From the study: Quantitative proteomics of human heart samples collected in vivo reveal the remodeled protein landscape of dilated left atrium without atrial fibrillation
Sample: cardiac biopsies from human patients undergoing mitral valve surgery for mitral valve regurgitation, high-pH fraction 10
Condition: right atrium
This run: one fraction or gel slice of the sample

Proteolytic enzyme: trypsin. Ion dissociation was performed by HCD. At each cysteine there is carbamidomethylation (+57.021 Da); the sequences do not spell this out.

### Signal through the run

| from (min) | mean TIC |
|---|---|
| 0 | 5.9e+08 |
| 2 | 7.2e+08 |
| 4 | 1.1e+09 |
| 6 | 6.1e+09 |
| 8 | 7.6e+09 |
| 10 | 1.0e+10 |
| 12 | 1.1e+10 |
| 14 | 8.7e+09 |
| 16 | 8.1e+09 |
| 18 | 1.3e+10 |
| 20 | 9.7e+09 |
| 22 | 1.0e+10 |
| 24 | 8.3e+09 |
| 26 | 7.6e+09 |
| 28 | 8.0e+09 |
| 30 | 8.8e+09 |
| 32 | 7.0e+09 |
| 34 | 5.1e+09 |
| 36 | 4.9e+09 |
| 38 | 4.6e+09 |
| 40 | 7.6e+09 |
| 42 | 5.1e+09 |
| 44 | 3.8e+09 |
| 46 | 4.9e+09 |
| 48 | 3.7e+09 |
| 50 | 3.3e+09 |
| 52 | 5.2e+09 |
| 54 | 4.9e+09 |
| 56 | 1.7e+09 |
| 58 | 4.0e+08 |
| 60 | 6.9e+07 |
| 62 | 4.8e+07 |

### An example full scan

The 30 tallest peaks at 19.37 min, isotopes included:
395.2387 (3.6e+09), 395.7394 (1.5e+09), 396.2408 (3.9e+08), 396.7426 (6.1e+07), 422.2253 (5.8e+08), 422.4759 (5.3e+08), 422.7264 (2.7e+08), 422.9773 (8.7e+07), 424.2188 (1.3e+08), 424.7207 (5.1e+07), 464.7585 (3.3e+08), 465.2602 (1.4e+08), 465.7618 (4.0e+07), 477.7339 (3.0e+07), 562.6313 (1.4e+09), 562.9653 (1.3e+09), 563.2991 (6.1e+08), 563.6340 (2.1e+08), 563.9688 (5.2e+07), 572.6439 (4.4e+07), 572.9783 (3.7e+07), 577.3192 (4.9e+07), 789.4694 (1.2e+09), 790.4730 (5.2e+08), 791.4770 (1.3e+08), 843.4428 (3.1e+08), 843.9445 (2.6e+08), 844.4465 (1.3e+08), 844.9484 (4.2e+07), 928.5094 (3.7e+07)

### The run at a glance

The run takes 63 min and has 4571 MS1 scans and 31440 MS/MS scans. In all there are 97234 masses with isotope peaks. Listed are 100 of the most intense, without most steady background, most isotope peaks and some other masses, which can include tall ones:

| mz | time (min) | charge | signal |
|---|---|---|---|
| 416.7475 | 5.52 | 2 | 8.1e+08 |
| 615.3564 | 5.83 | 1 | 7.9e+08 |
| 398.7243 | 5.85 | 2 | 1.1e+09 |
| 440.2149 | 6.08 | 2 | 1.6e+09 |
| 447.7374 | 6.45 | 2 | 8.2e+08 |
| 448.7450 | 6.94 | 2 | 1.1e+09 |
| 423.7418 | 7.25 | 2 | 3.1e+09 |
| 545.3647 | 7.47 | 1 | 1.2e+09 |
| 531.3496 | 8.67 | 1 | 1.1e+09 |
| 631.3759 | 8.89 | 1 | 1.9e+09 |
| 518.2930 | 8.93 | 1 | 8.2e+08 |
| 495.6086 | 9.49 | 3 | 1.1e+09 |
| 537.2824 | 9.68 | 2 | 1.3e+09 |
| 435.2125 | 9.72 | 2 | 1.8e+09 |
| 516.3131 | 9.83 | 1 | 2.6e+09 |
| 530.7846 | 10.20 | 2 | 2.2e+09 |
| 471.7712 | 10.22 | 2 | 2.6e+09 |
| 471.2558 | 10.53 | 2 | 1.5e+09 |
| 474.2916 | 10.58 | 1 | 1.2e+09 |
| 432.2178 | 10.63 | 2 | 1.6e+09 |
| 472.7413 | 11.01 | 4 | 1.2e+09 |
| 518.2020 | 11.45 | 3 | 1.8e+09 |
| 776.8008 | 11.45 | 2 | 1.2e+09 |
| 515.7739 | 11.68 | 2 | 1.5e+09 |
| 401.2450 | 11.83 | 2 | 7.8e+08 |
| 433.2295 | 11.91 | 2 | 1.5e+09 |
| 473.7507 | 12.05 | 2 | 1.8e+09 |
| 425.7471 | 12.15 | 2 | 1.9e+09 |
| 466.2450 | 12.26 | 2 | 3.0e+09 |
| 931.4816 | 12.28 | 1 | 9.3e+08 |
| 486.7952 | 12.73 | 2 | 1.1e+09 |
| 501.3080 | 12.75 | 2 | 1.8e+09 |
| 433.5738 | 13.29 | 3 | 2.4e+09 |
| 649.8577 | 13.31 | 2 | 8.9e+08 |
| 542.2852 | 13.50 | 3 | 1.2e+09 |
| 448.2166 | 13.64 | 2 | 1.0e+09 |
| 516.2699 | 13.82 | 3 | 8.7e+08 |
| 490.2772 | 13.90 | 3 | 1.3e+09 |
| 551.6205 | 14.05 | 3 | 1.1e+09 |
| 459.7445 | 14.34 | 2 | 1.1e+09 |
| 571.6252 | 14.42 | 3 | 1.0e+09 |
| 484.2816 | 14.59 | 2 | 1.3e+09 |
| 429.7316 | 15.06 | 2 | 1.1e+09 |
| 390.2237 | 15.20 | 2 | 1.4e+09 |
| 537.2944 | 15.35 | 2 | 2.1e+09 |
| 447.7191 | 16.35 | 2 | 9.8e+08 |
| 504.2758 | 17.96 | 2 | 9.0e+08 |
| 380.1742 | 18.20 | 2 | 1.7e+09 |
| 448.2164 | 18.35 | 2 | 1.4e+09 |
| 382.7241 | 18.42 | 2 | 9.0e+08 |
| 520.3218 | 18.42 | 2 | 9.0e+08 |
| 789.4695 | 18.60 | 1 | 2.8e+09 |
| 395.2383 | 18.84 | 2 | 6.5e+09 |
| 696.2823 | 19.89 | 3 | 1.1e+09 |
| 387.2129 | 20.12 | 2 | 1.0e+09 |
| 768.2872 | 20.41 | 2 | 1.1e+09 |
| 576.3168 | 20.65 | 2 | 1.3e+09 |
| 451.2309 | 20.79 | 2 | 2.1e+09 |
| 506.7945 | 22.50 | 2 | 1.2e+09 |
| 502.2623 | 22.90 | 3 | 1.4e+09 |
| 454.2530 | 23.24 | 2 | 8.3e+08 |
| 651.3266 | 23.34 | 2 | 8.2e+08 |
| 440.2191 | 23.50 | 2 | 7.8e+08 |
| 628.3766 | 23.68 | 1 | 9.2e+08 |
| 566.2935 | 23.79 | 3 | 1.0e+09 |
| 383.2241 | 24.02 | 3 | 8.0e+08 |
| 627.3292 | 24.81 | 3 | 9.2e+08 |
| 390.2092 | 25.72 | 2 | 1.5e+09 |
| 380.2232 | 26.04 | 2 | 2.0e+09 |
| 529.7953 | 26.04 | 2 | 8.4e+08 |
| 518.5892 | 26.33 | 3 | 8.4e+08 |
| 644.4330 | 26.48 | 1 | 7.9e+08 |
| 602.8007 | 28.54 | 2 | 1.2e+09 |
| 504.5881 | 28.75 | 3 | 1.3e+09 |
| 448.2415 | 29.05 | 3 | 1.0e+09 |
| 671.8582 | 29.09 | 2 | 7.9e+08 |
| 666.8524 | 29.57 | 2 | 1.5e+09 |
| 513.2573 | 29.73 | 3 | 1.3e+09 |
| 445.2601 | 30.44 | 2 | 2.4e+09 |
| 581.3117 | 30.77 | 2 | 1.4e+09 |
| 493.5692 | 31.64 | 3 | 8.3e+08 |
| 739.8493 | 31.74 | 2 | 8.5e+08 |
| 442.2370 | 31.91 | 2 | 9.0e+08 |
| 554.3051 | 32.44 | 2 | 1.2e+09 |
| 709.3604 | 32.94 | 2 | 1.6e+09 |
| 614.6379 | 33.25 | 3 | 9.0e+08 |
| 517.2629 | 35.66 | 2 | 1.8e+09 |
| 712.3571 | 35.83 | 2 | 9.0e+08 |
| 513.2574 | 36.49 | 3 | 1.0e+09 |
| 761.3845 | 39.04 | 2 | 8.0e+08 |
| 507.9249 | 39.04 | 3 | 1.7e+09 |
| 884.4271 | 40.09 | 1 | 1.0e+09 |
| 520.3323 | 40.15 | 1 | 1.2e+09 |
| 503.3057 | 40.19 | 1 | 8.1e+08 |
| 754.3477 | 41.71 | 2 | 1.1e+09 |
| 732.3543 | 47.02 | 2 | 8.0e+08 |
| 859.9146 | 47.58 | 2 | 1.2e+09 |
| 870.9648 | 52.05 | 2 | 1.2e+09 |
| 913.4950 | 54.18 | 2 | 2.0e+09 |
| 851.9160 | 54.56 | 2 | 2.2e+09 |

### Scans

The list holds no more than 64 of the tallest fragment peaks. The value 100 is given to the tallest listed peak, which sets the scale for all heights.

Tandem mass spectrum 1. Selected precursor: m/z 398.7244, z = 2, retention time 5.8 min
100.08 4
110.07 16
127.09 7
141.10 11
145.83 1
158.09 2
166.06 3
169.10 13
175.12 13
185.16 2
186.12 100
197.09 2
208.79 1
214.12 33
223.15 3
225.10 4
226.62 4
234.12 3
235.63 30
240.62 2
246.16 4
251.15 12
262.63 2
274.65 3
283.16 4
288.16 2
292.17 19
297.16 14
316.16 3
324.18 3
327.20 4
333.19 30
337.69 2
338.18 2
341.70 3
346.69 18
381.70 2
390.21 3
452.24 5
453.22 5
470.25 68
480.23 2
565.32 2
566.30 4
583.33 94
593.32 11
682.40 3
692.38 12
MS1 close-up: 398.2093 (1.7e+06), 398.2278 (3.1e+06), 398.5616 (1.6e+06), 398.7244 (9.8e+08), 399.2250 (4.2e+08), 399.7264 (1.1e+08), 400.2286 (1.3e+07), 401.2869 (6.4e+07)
Fragment ions: y1 +R at 175.12, y2 +A at 246.16, y3 +S at 333.19, y4 +H at 470.25, y4++ at 235.63, y5 +L at 583.33, y5++ at 292.17, y6 +V at 682.40, y6++ at 341.70, b2 +NV at 214.12, b3 +L at 327.20, y1-NH3 at 158.09, y3-NH3 at 316.16, y4-H2O at 452.24, y4-NH3 at 453.22, y4-H2O++ at 226.62, y5-H2O at 565.32, y5-NH3 at 566.30, y5-H2O++ at 283.16, b2-NH3 at 197.09, a2 at 186.12, parent-NH3++ at 390.21, internal LH-CO at 223.15, internal HS at 225.10, internal LH at 251.15, internal LHS at 338.18, Imm-H at 110.07
ID: NVLHSAR (99%)

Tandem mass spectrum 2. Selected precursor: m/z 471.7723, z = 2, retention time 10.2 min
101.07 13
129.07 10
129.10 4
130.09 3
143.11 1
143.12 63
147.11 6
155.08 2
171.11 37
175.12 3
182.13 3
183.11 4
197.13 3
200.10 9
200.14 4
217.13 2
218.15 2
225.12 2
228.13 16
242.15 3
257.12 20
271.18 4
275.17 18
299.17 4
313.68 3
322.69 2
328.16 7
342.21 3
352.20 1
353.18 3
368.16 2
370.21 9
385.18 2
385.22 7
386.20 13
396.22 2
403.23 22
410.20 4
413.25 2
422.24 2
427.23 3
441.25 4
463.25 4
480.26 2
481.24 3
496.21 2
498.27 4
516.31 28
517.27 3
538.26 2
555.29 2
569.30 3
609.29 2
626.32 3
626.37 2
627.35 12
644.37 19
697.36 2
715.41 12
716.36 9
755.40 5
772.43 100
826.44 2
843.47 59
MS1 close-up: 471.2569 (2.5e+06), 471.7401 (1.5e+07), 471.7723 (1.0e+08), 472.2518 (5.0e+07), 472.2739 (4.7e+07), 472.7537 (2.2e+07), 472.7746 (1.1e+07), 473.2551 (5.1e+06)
Fragment ions: y1 +K at 147.11, y2 +A at 218.15, y3 +G at 275.17, y4 +Q at 403.23, y5 +I at 516.31, y6 +Q at 644.37, y6++ at 322.69, y7 +A at 715.41, y8 +G at 772.43, y9 +A at 843.47, y9++ at 422.24, b2 +VA at 171.11, b3 +G at 228.13, b4 +A at 299.17, b5 +Q at 427.23, y1-H2O at 129.10, y1-NH3 at 130.09, y4-H2O at 385.22, y4-NH3 at 386.20, y6-NH3 at 627.35, y8-NH3 at 755.40, y9-NH3 at 826.44, b5-NH3 at 410.20, a2 at 143.12, a3 at 200.14, a4 at 271.18, internal AG at 129.07, internal AQ at 200.10, internal QI at 242.15, internal GAQ at 257.12, internal AGAQ at 328.16, internal QIQ at 370.21, internal AQIQ at 441.25, Imm-Q at 101.07
ID: VAGAQIQGAK (99%)

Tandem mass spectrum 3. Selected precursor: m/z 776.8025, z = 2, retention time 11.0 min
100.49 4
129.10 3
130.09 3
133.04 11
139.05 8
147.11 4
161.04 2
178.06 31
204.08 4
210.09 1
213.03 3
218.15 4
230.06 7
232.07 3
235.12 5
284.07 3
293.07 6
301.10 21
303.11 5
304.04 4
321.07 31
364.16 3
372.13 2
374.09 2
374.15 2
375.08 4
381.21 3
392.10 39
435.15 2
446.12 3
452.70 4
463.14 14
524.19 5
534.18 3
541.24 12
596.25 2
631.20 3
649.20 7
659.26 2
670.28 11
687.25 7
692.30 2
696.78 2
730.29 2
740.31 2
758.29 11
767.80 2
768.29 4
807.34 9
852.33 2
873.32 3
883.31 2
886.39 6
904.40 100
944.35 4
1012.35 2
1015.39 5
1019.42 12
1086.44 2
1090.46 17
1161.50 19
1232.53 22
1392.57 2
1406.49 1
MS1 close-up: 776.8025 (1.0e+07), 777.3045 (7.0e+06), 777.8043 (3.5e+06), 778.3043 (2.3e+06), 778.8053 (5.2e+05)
Fragment ions: y1 +K at 147.11, y2 +A at 218.15, y3 +Y at 381.21, y4 +C at 541.24, y5 +E at 670.28, y6 +H at 807.34, y7 +P at 904.40, y7++ at 452.70, y8 +D at 1019.42, y9 +A at 1090.46, y10 +A at 1161.50, y11 +A at 1232.53, y12 +C at 1392.57, y12++ at 696.78, b2 +CC at 321.07, b3 +A at 392.10, b4 +A at 463.14, b5 +A at 534.18, b6 +D at 649.20, b8 +PH at 883.31, b9 +E at 1012.35, b12 +CYA at 1406.49, y1-H2O at 129.10, y1-NH3 at 130.09, y7-H2O at 886.39, b3-H2O at 374.09, b6-H2O at 631.20, a1 at 133.04, a2 at 293.07, a4 at 435.15, parent-H2O++ at 767.80, parent-NH3++ at 768.29, internal CA-CO at 204.08, internal CA at 232.07, internal PH at 235.12, internal CAA at 303.11, internal PHE at 364.16, internal CAAA at 374.15, internal PHEC at 524.19, internal PHECY at 687.25, internal PHECYA at 758.29
ID: CCAAADPHECYAK (99%)

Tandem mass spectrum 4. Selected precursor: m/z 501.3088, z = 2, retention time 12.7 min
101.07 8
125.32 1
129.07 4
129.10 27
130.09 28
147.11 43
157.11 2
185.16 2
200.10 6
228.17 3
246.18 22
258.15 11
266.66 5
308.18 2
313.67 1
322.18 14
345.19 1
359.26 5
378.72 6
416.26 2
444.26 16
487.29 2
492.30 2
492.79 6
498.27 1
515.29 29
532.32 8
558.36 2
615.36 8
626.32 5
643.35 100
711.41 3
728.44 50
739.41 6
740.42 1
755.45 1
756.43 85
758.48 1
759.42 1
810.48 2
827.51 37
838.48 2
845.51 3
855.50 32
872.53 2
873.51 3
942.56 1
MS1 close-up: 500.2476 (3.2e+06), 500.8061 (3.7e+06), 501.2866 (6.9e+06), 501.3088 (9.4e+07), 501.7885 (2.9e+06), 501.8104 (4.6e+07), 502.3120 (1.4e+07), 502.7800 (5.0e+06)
Fragment ions: y1 +K at 147.11, y2 +V at 246.18, y3 +L at 359.26, y5 +AQ at 558.36, y7 +TV at 758.48, y8 +S at 845.51, b3 +RST at 345.19, b4 +V at 444.26, b5 +A at 515.29, b5++ at 258.15, b6 +Q at 643.35, b6++ at 322.18, b7 +L at 756.43, b7++ at 378.72, b8 +V at 855.50, y1-H2O at 129.10, y1-NH3 at 130.09, y2-H2O at 228.17, b5-NH3 at 498.27, b6-NH3 at 626.32, b6-NH3++ at 313.67, b7-NH3 at 739.41, b8-NH3 at 838.48, a4 at 416.26, a6 at 615.36, a7 at 728.44, a8 at 827.51, parent-H2O++ at 492.30, parent-NH3++ at 492.79, internal AQ at 200.10, Imm-Q at 101.07
ID: RSTVAQLVK (99%)

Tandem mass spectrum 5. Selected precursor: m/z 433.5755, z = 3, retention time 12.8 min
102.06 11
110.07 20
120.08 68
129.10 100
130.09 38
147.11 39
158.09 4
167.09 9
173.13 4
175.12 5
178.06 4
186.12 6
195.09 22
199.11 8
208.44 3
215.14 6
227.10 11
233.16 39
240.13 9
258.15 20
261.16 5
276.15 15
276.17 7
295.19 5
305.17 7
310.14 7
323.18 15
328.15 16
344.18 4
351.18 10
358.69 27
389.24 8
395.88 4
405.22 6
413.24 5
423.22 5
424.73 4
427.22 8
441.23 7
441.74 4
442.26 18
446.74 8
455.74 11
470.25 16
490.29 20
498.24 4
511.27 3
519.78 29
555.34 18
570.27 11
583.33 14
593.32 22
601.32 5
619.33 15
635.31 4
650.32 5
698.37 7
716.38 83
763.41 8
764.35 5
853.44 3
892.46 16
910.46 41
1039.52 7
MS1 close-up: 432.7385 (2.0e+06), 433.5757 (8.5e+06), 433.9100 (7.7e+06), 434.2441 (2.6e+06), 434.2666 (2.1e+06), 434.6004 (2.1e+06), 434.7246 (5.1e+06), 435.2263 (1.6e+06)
Fragment ions: y1 +K at 147.11, y2 +E at 276.15, y3 +L at 389.24, y4 +T at 490.29, y5 +E at 619.33, y6 +P at 716.38, y6++ at 358.69, y7 +H at 853.44, y7++ at 427.22, y9++ +KG at 519.78, y10++ +F at 593.32, y10+++ at 395.88, b2 +LF at 261.16, b5 +KGH at 583.33, b7++ +PE at 405.22, b8++ +T at 455.74, y1-H2O at 129.10, y1-NH3 at 130.09, y2-H2O at 258.15, y5-H2O at 601.32, y6-H2O at 698.37, y9-NH3++ at 511.27, b3-H2O++ at 186.12, b8-H2O++ at 446.74, a2 at 233.16, a5 at 555.34, internal GH-CO at 167.09, internal GH at 195.09, internal PE-CO at 199.11, internal TL at 215.14, internal PE at 227.10, internal FK at 276.17, internal PET-H2O at 310.14, internal KGH at 323.18, internal PET at 328.15, internal ETL at 344.18, internal PETL at 441.23, internal FKGH at 470.25, internal PETLE at 570.27, Imm-E at 102.06, Imm-H at 110.07, Imm-F at 120.08
ID: LFKGHPETLEK (99%)

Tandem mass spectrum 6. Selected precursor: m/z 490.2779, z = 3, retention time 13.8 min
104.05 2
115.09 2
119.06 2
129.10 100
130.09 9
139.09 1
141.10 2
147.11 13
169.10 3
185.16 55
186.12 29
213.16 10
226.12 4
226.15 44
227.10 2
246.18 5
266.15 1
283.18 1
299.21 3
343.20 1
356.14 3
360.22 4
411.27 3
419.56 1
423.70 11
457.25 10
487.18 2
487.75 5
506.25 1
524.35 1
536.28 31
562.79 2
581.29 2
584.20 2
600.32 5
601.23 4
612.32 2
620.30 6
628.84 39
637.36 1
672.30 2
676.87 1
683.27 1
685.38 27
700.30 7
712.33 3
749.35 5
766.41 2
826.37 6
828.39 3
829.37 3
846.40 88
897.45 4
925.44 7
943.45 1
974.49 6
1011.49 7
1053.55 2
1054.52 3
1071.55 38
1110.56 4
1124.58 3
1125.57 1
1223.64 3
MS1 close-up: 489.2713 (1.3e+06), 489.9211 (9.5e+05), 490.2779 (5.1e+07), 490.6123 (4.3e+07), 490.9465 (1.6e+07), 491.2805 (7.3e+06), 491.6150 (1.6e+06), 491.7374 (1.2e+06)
Fragment ions: y1 +K at 147.11, y2 +V at 246.18, y3 +N at 360.22, y5 +EM at 620.30, y6 +E at 749.35, y7 +P at 846.40, y7++ at 423.70, y8 +K at 974.49, y8++ at 487.75, y9 +P at 1071.55, y9++ at 536.28, y10++ +K at 600.32, y11++ +G at 628.84, y11+++ at 419.56, y12++ +L at 685.38, y12+++ at 457.25, b2 +VL at 213.16, b11 at 1223.64, b11++ at 612.32, y1-H2O at 129.10, y1-NH3 at 130.09, y3-NH3 at 343.20, y7-H2O at 828.39, y7-NH3 at 829.37, y9-NH3 at 1054.52, y12-NH3++ at 676.87, a2 at 185.16, internal GK at 186.12, internal KP at 226.15, internal PE at 227.10, internal GKP at 283.18, internal LGK at 299.21, internal PEE at 356.14, internal GKPK at 411.27, internal PEEM at 487.18, internal PKPEE at 581.29, internal PEEMN at 601.23, internal PEEMNV at 700.30, internal PKPEEM at 712.33, Imm-M at 104.05
ID: VLGKPKPEEMNVK (99%)

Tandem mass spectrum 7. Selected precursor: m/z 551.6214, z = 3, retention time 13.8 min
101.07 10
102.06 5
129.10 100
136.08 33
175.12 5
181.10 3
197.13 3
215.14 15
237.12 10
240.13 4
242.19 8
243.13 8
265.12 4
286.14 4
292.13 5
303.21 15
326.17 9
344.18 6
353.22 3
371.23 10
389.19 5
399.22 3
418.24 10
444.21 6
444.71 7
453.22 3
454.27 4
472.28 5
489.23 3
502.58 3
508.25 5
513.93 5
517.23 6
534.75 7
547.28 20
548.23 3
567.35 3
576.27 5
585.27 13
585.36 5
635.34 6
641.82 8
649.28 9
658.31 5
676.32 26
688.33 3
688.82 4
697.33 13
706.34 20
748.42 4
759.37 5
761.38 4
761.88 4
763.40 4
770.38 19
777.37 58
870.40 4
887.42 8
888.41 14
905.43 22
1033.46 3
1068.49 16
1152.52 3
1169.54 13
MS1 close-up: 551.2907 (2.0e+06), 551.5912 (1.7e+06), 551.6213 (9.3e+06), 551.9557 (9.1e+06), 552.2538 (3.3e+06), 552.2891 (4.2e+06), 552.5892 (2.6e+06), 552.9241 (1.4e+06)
Fragment ions: y2 +RK at 303.21, y3 +D at 418.24, y4 +E at 547.28, y5 +E at 676.32, y6 +T at 777.37, y6++ at 389.19, y7 +Q at 905.43, y7++ at 453.22, y8 +Y at 1068.49, y8++ at 534.75, y9 +T at 1169.54, y9++ at 585.27, y10++ +L at 641.82, y11++ +E at 706.34, y12++ +K at 770.38, y12+++ at 513.93, b2 +IK at 242.19, b3 +E at 371.23, b5 +LT at 585.36, b6 +Y at 748.42, y1-H2O at 129.10, y5-H2O at 658.31, y6-H2O at 759.37, y7-H2O at 887.42, y7-NH3 at 888.41, y7-H2O++ at 444.21, y7-NH3++ at 444.71, y9-NH3 at 1152.52, y9-H2O++ at 576.27, y11-H2O++ at 697.33, y12-H2O++ at 761.38, y12-NH3++ at 761.88, b3-H2O at 353.22, b5-H2O at 567.35, internal LT-H2O at 197.13, internal LT at 215.14, internal TY-CO at 237.12, internal EL at 243.13, internal TY at 265.12, internal YQ at 292.13, internal ELT-H2O at 326.17, internal ELT at 344.18, internal KELT at 472.28, Imm-Q at 101.07, Imm-E at 102.06, Imm-Y at 136.08
ID: IKELTYQTEEDRK (99%)

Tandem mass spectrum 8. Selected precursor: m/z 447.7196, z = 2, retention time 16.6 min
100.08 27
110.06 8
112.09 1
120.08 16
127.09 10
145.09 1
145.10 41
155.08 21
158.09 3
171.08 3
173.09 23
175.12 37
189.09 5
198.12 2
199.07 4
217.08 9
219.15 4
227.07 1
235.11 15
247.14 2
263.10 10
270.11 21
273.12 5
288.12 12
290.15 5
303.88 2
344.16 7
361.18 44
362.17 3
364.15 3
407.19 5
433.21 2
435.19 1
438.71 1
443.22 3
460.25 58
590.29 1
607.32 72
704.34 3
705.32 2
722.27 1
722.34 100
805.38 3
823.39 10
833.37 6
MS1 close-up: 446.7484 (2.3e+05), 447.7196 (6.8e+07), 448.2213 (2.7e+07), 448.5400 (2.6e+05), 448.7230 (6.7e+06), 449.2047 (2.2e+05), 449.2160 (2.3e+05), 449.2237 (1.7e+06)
Fragment ions: y1 +R at 175.12, y2 +D at 290.15, y3 +A at 361.18, y4 +V at 460.25, y5 +F at 607.32, y6 +D at 722.34, y7 +T at 823.39, b2 +AT at 173.09, b3 +D at 288.12, b4 +F at 435.19, y1-NH3 at 158.09, y2-NH3 at 273.12, y3-NH3 at 344.16, y4-NH3 at 443.22, y5-NH3 at 590.29, y6-H2O at 704.34, y6-NH3 at 705.32, y7-H2O at 805.38, b2-H2O at 155.08, b3-H2O at 270.11, a2 at 145.10, a4 at 407.19, parent-H2O++ at 438.71, internal TD-CO at 189.09, internal TD-H2O at 199.07, internal TD at 217.08, internal FV-CO at 219.15, internal DF-CO at 235.11, internal FV at 247.14, internal DF at 263.10, internal DFV at 362.17, internal TDF at 364.15, internal DFVA at 433.21, Imm-R-NH3 at 112.09, Imm-F at 120.08
ID: ATDFVADR (99%)

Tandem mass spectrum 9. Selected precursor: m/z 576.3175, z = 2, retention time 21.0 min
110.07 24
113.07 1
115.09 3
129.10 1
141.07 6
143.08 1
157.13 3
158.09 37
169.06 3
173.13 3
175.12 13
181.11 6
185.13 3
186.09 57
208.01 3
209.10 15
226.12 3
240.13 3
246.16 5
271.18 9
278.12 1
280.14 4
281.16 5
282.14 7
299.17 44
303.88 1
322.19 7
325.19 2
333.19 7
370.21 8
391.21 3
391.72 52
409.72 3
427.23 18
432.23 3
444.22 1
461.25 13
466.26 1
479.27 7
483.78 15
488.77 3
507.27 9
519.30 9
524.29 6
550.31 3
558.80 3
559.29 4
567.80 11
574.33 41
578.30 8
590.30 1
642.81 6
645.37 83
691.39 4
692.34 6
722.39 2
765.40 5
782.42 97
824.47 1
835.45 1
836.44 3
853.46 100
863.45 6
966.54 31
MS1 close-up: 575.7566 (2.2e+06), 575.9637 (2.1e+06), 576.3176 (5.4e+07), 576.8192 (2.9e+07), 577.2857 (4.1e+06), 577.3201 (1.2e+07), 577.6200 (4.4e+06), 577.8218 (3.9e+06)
Fragment ions: y1 +R at 175.12, y2 +A at 246.16, y3 +S at 333.19, y4 +Q at 461.25, y5 +L at 574.33, y6 +A at 645.37, y7 +H at 782.42, y7++ at 391.72, y8 +A at 853.46, y8++ at 427.23, y9 +L at 966.54, y9++ at 483.78, y10++ +A at 519.30, b2 +NA at 186.09, b3 +L at 299.17, b4 +A at 370.21, b5 +H at 507.27, b6 +A at 578.30, b7 +L at 691.39, y4-NH3 at 444.22, y7-NH3 at 765.40, y8-H2O at 835.45, y8-NH3 at 836.44, b2-NH3 at 169.06, b3-H2O at 281.16, b3-NH3 at 282.14, a2 at 158.09, a3 at 271.18, a5 at 479.27, a6 at 550.31, parent-NH3++ at 567.80, internal AL-CO at 157.13, internal AH-CO at 181.11, internal AL at 185.13, internal AH at 209.10, internal AHA at 280.14, internal LAH at 322.19, Imm-H at 110.07
ID: NALAHALQSAR (99%)

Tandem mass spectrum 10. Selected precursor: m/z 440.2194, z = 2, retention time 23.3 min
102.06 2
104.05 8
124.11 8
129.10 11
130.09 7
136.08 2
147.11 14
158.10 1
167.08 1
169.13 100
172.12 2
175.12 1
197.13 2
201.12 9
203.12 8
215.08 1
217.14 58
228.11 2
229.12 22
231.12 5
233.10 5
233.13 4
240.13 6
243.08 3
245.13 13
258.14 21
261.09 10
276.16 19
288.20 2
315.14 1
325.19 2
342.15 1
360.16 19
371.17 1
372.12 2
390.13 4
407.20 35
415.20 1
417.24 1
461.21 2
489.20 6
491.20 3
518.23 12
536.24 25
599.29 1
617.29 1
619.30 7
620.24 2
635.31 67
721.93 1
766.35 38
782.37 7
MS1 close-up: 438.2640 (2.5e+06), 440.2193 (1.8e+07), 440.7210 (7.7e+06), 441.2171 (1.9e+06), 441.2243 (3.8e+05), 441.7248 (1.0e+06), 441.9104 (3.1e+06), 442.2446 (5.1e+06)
Fragment ions: y1 +K at 147.11, y2 +E at 276.16, y3 +M at 407.20, y4 +E at 536.24, y5 +V at 635.31, y6 +M at 766.35, b2 +LM at 245.13, y1-H2O at 129.10, y1-NH3 at 130.09, y2-H2O at 258.14, y4-H2O at 518.23, y5-H2O at 617.29, a2 at 217.14, internal VE-CO at 201.12, internal MV-CO at 203.12, internal VE at 229.12, internal MV at 231.12, internal EM-CO at 233.10, internal EM-H2O at 243.08, internal EM at 261.09, internal MVE-H2O at 342.15, internal MVE at 360.16, internal EME-H2O at 372.12, internal EME at 390.13, internal VEME at 489.20, internal MVEM at 491.20, Imm-E at 102.06, Imm-M at 104.05
ID: LMVEMEK (99%)

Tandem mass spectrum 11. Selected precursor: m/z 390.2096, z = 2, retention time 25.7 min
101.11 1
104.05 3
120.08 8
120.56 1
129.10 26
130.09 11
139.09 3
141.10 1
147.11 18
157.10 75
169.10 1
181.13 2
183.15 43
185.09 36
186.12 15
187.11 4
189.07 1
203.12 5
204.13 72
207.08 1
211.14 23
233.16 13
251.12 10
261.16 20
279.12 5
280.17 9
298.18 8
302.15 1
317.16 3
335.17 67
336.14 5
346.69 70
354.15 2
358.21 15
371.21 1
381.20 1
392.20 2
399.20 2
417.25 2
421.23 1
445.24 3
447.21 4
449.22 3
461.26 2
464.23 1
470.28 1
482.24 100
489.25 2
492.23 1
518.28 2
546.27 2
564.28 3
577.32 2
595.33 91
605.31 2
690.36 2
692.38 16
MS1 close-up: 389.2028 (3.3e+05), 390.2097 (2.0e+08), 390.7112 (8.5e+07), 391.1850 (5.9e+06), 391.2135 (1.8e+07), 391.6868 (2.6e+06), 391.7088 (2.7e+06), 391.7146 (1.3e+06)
Fragment ions: y1 +K at 147.11, y2 +G at 204.13, y3 +M at 335.17, y4 +F at 482.24, y5 +L at 595.33, y6 +P at 692.38, y6++ at 346.69, b2 +SP at 185.09, b3 +L at 298.18, b4 +F at 445.24, y1-H2O at 129.10, y1-NH3 at 130.09, y2-H2O at 186.12, y2-NH3 at 187.11, y3-H2O at 317.16, y4-H2O at 464.23, b3-H2O at 280.17, a2 at 157.10, a4 at 417.25, parent-H2O++ at 381.20, internal PL-CO at 183.15, internal MG at 189.07, internal PL at 211.14, internal LF-CO at 233.16, internal FM-CO at 251.12, internal LF at 261.16, internal FM at 279.12, internal FMG at 336.14, internal PLF at 358.21, internal LFM at 392.20, internal LFMG at 449.22, internal PLFM at 489.25, internal PLFMG at 546.27, Imm-K at 101.11, Imm-M at 104.05, Imm-F at 120.08
ID: SPLFMGK (99%)

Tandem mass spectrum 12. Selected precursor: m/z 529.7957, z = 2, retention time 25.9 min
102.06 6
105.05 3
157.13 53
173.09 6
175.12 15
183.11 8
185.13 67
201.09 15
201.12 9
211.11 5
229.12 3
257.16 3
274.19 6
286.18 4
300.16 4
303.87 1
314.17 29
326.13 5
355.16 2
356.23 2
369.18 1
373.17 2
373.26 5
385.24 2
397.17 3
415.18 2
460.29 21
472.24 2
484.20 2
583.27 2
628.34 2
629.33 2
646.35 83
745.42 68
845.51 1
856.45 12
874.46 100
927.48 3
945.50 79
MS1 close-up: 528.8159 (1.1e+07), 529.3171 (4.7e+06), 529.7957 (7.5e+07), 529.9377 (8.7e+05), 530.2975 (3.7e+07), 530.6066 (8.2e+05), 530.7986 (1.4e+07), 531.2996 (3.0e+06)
Fragment ions: y1 +R at 175.12, y2 +V at 274.19, y3 +V at 373.26, y4 +S at 460.29, y6 +DA at 646.35, y7 +V at 745.42, y8 +E at 874.46, y9 +A at 945.50, b2 +IA at 185.13, b3 +E at 314.17, y2-NH3 at 257.16, y3-NH3 at 356.23, y6-H2O at 628.34, y6-NH3 at 629.33, y8-H2O at 856.45, y9-H2O at 927.48, a2 at 157.13, a3 at 286.18, internal AE-CO at 173.09, internal AE at 201.09, internal EV-CO at 201.12, internal EV-H2O at 211.11, internal EV at 229.12, internal AEV at 300.16, internal VDAS at 373.17, internal AEVD at 415.18, Imm-E at 102.06
ID: IAEVDASVVR (99%)

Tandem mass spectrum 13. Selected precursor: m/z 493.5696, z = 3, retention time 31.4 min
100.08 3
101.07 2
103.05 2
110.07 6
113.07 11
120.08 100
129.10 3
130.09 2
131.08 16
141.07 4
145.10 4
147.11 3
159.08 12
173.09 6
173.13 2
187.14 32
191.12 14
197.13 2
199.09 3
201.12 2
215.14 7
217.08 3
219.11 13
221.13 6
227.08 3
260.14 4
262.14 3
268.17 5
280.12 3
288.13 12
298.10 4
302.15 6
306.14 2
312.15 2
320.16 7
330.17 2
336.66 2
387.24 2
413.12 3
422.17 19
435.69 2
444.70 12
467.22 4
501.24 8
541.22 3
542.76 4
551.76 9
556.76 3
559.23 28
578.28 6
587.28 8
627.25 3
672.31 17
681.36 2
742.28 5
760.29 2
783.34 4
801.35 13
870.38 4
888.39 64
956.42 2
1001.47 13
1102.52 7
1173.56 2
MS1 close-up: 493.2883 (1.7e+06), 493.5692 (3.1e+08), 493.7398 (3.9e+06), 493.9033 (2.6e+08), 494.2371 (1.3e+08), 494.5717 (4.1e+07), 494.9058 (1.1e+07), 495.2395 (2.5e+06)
Fragment ions: y1 +K at 147.11, y2 +D at 262.14, y3 +C at 422.17, y4 +H at 559.23, y4++ at 280.12, y5 +L at 672.31, y5++ at 336.66, y6 +E at 801.35, y7 +S at 888.39, y7++ at 444.70, y8 +L at 1001.47, y8++ at 501.24, y9 +T at 1102.52, y9++ at 551.76, y10 +A at 1173.56, y10++ at 587.28, b2 +GT at 159.08, b3 +F at 306.14, y1-H2O at 129.10, y1-NH3 at 130.09, y4-H2O at 541.22, y6-H2O at 783.34, y7-H2O at 870.38, y7-H2O++ at 435.69, y9-H2O++ at 542.76, y10-H2O++ at 578.28, b2-H2O at 141.07, b3-H2O at 288.13, a2 at 131.08, internal AT-CO at 145.10, internal AT at 173.09, internal LS-CO at 173.13, internal TL-CO at 187.14, internal FA-CO at 191.12, internal TL-H2O at 197.13, internal LS at 201.12, internal TL at 215.14, internal SE at 217.08, internal FA at 219.11, internal HC at 298.10, internal TFA-H2O at 302.15, internal LSE-H2O at 312.15, internal TFA at 320.16, internal LSE at 330.17, internal HCD at 413.12, internal SELH at 467.22, Imm-H at 110.07, Imm-F at 120.08
ID: GTFATLSELHCDK (99%)

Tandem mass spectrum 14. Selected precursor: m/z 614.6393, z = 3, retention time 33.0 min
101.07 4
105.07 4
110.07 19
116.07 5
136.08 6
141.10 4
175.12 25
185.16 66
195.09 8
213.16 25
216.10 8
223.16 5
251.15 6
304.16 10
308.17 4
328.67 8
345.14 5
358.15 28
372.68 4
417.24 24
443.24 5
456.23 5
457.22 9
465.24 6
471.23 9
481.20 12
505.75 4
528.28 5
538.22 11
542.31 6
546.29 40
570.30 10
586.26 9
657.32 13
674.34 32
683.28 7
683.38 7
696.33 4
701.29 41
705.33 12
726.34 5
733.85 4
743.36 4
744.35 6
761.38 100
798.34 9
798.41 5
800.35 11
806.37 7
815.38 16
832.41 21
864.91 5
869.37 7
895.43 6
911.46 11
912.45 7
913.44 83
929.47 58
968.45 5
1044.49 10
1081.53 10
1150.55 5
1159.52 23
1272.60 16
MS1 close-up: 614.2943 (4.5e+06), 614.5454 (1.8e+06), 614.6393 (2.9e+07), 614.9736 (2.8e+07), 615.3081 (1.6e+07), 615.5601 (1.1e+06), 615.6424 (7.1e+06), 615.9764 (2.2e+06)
Fragment ions: y1 +R at 175.12, y2 +E at 304.16, y3 +I at 417.24, y4 +E at 546.29, y5 +Q at 674.34, y6 +S at 761.38, y7 +A at 832.41, y8 +P at 929.47, y8++ at 465.24, y9 +D at 1044.49, y10 +D at 1159.52, y11 +L at 1272.60, y12++ +H at 705.33, y13++ +G at 733.85, y14++ +Y at 815.38, y15++ +V at 864.91, b2 +IV at 213.16, b5 +YGH at 570.30, b6 +L at 683.38, b7 +D at 798.41, b8 +D at 913.44, b8++ at 457.22, b9++ +P at 505.75, b10 +A at 1081.53, y4-H2O at 528.28, y5-NH3 at 657.32, y5-H2O++ at 328.67, y6-H2O at 743.36, y6-NH3 at 744.35, y6-NH3++ at 372.68, y8-H2O at 911.46, y8-NH3 at 912.45, y8-H2O++ at 456.23, y12-H2O++ at 696.33, y14-H2O++ at 806.37, b8-H2O at 895.43, b11-H2O at 1150.55, a2 at 185.16, a5 at 542.31, internal GH at 195.09, internal SQ at 216.10, internal HL-CO at 223.16, internal HL at 251.15, internal GHL at 308.17, internal SQE at 345.14, internal YGH at 358.15, internal YGHL at 471.23, internal HLDD at 481.20, Imm-Q at 101.07, Imm-H at 110.07, Imm-Y at 136.08
ID: IVYGHLDDPASQEIER (99%)

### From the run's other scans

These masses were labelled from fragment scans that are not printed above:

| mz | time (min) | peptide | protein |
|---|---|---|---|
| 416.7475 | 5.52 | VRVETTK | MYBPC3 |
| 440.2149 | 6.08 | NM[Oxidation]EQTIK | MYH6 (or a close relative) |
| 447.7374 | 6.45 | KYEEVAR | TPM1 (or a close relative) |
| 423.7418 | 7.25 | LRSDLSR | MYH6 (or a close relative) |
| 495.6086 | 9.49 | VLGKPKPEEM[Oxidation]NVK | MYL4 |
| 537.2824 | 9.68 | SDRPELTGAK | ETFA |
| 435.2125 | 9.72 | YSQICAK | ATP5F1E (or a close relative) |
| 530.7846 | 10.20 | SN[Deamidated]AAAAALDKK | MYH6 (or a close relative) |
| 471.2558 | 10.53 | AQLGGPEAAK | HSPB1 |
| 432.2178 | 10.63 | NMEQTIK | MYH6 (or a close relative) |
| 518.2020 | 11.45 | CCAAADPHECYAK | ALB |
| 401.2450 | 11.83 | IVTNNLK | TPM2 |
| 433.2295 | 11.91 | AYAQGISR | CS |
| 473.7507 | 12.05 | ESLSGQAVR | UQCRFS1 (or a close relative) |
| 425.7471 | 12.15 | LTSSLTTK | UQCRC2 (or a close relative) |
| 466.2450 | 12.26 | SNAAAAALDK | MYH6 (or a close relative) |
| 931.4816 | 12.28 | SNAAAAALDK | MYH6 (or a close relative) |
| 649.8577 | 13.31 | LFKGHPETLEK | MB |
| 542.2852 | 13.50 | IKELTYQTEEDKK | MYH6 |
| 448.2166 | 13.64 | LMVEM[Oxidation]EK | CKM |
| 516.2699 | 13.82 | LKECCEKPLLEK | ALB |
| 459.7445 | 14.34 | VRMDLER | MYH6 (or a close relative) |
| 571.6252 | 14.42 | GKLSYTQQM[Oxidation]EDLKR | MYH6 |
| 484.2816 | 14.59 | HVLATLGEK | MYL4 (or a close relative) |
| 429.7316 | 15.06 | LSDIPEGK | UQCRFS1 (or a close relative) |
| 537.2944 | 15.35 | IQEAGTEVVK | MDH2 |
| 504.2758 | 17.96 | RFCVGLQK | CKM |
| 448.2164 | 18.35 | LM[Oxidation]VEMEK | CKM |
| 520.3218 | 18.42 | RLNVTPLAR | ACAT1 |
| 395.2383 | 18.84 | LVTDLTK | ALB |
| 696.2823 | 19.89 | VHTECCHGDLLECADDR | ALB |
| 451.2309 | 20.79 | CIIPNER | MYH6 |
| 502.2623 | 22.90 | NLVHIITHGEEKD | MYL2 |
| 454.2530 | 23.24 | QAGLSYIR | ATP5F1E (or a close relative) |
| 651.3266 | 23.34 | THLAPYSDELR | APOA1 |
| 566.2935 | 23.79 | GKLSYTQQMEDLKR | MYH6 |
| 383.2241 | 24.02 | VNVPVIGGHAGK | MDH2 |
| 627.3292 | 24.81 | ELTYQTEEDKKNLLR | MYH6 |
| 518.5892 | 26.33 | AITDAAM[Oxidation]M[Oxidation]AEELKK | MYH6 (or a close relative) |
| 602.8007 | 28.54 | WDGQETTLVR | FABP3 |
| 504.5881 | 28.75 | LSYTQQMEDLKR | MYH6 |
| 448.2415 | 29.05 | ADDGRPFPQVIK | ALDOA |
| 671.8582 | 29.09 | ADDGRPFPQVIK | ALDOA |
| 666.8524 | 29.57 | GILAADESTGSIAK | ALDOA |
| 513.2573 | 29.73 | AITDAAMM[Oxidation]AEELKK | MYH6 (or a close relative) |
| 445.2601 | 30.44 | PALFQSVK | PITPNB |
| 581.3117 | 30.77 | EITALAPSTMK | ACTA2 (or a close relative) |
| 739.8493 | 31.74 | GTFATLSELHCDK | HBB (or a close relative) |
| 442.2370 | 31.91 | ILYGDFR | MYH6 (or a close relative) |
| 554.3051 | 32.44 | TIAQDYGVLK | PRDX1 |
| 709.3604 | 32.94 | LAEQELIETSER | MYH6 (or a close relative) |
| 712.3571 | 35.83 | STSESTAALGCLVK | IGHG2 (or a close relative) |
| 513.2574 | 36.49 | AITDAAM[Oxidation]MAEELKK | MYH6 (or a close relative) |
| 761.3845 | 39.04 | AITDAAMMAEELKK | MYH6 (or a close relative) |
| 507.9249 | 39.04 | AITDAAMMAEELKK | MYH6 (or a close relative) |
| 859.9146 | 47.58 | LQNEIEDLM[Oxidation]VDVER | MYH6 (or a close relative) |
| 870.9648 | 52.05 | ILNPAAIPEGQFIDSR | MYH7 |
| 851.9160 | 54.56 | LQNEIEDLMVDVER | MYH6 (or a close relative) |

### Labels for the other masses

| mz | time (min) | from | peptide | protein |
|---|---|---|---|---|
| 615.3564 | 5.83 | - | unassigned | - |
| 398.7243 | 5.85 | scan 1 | NVLHSAR | FH |
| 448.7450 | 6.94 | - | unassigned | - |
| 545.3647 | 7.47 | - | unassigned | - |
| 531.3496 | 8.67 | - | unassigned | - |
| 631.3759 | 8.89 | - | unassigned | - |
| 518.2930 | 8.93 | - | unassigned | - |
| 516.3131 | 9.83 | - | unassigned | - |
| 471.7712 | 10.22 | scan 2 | VAGAQIQGAK | NNT |
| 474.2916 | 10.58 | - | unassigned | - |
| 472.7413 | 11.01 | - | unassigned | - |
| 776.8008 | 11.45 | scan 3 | CCAAADPHECYAK | ALB |
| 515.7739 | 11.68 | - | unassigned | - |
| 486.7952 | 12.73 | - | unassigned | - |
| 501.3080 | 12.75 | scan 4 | RSTVAQLVK | ATP5F1A |
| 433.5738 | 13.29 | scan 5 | LFKGHPETLEK | MB |
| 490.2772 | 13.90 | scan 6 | VLGKPKPEEMNVK | MYL4 |
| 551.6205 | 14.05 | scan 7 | IKELTYQTEEDRK | MYH7 |
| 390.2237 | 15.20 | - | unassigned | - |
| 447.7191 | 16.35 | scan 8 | ATDFVADR | IDH2 |
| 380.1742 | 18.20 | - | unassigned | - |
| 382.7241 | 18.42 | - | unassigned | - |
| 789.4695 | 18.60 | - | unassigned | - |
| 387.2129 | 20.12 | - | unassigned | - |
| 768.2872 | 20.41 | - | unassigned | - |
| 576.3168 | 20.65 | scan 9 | NALAHALQSAR | MYH6 (or a close relative) |
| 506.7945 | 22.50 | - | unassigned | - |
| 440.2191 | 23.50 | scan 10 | LMVEMEK | CKM |
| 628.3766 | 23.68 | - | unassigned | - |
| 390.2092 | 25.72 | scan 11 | SPLFMGK | SERPINA1 |
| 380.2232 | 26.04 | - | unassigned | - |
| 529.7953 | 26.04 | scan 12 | IAEVDASVVR | UQCRC1 |
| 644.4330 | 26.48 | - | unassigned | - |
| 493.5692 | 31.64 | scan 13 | GTFATLSELHCDK | HBB (or a close relative) |
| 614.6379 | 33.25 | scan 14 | IVYGHLDDPASQEIER | ACO2 |
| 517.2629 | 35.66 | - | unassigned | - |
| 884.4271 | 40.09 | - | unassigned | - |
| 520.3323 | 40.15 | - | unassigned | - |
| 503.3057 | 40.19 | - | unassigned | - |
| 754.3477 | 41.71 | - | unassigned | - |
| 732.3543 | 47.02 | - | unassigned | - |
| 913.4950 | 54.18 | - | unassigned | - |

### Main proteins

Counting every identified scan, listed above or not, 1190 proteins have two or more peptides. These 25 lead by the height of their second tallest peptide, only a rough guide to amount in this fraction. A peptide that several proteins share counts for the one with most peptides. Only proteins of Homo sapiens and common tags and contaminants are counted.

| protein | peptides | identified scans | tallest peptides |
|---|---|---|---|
| Myosin-6 (MYH6, P13533) | 135 | 818 | 3.1e+09 3.0e+09 2.2e+09 |
| Albumin (ALB, P02768) | 60 | 340 | 6.5e+09 2.5e+09 1.8e+09 |
| Actin, aortic smooth muscle (ACTA2, P62736) (or a close relative) | 20 | 135 | 2.5e+09 2.2e+09 6.5e+08 |
| Fructose-bisphosphate aldolase A (ALDOA, P04075) | 9 | 50 | 2.3e+09 1.5e+09 1.0e+09 |
| Myosin light chain 4 (MYL4, P12829) | 15 | 37 | 1.3e+09 1.3e+09 4.6e+08 |
| Myosin-7 (MYH7, P12883) | 32 | 180 | 1.2e+09 1.1e+09 9.8e+08 |
| Cytochrome b-c1 complex subunit Rieske, mitochondrial (UQCRFS1, P47985) (or a close relative) | 3 | 4 | 1.8e+09 1.1e+09 1.2e+08 |
| Creatine kinase M-type (CKM, P06732) | 19 | 116 | 1.4e+09 9.0e+08 8.4e+08 |
| Hemoglobin subunit beta (HBB, P68871) | 8 | 35 | 3.0e+09 8.5e+08 7.0e+07 |
| ATP synthase F(1) complex subunit epsilon, mitochondrial (ATP5F1E, P56381) (or a close relative) | 2 | 3 | 1.8e+09 8.3e+08 |
| Tropomyosin alpha-1 chain (TPM1, P09493) | 28 | 82 | 8.7e+08 8.2e+08 7.4e+08 |
| Malate dehydrogenase, mitochondrial (MDH2, P40926) | 10 | 48 | 2.1e+09 8.0e+08 4.8e+08 |
| NAD(P) transhydrogenase, mitochondrial (NNT, Q13423) | 21 | 42 | 2.6e+09 7.0e+08 4.3e+08 |
| Desmin (DES, P17661) | 14 | 78 | 7.7e+08 6.9e+08 5.4e+08 |
| Aconitate hydratase, mitochondrial (ACO2, Q99798) | 22 | 72 | 9.0e+08 6.4e+08 2.7e+08 |
| Troponin T, cardiac muscle (TNNT2, P45379) | 14 | 35 | 6.3e+08 6.2e+08 3.1e+08 |
| Alpha-1-antitrypsin (SERPINA1, P01009) | 12 | 34 | 1.5e+09 5.0e+08 2.1e+08 |
| Myosin-binding protein C, cardiac-type (MYBPC3, Q14896) | 18 | 38 | 8.1e+08 4.8e+08 2.2e+08 |
| Histone H1.0 (H1-0, P07305) | 5 | 17 | 6.4e+08 4.8e+08 8.0e+07 |
| Myoglobin (MB, P02144) | 16 | 53 | 2.4e+09 4.6e+08 4.4e+08 |
| Cysteine and glycine-rich protein 3 (CSRP3, P50461) | 6 | 54 | 6.2e+08 4.5e+08 2.2e+08 |
| Tropomyosin beta chain (TPM2, P07951) | 9 | 21 | 7.8e+08 4.3e+08 2.7e+08 |
| Trifunctional enzyme subunit beta, mitochondrial (HADHB, P55084) | 13 | 22 | 6.0e+08 3.9e+08 2.1e+08 |
| Heat shock protein beta-1 (HSPB1, P04792) | 6 | 9 | 1.5e+09 3.7e+08 1.3e+08 |
| LIM domain-binding protein 3 (LDB3, O75112) | 10 | 25 | 4.8e+08 3.5e+08 7.2e+07 |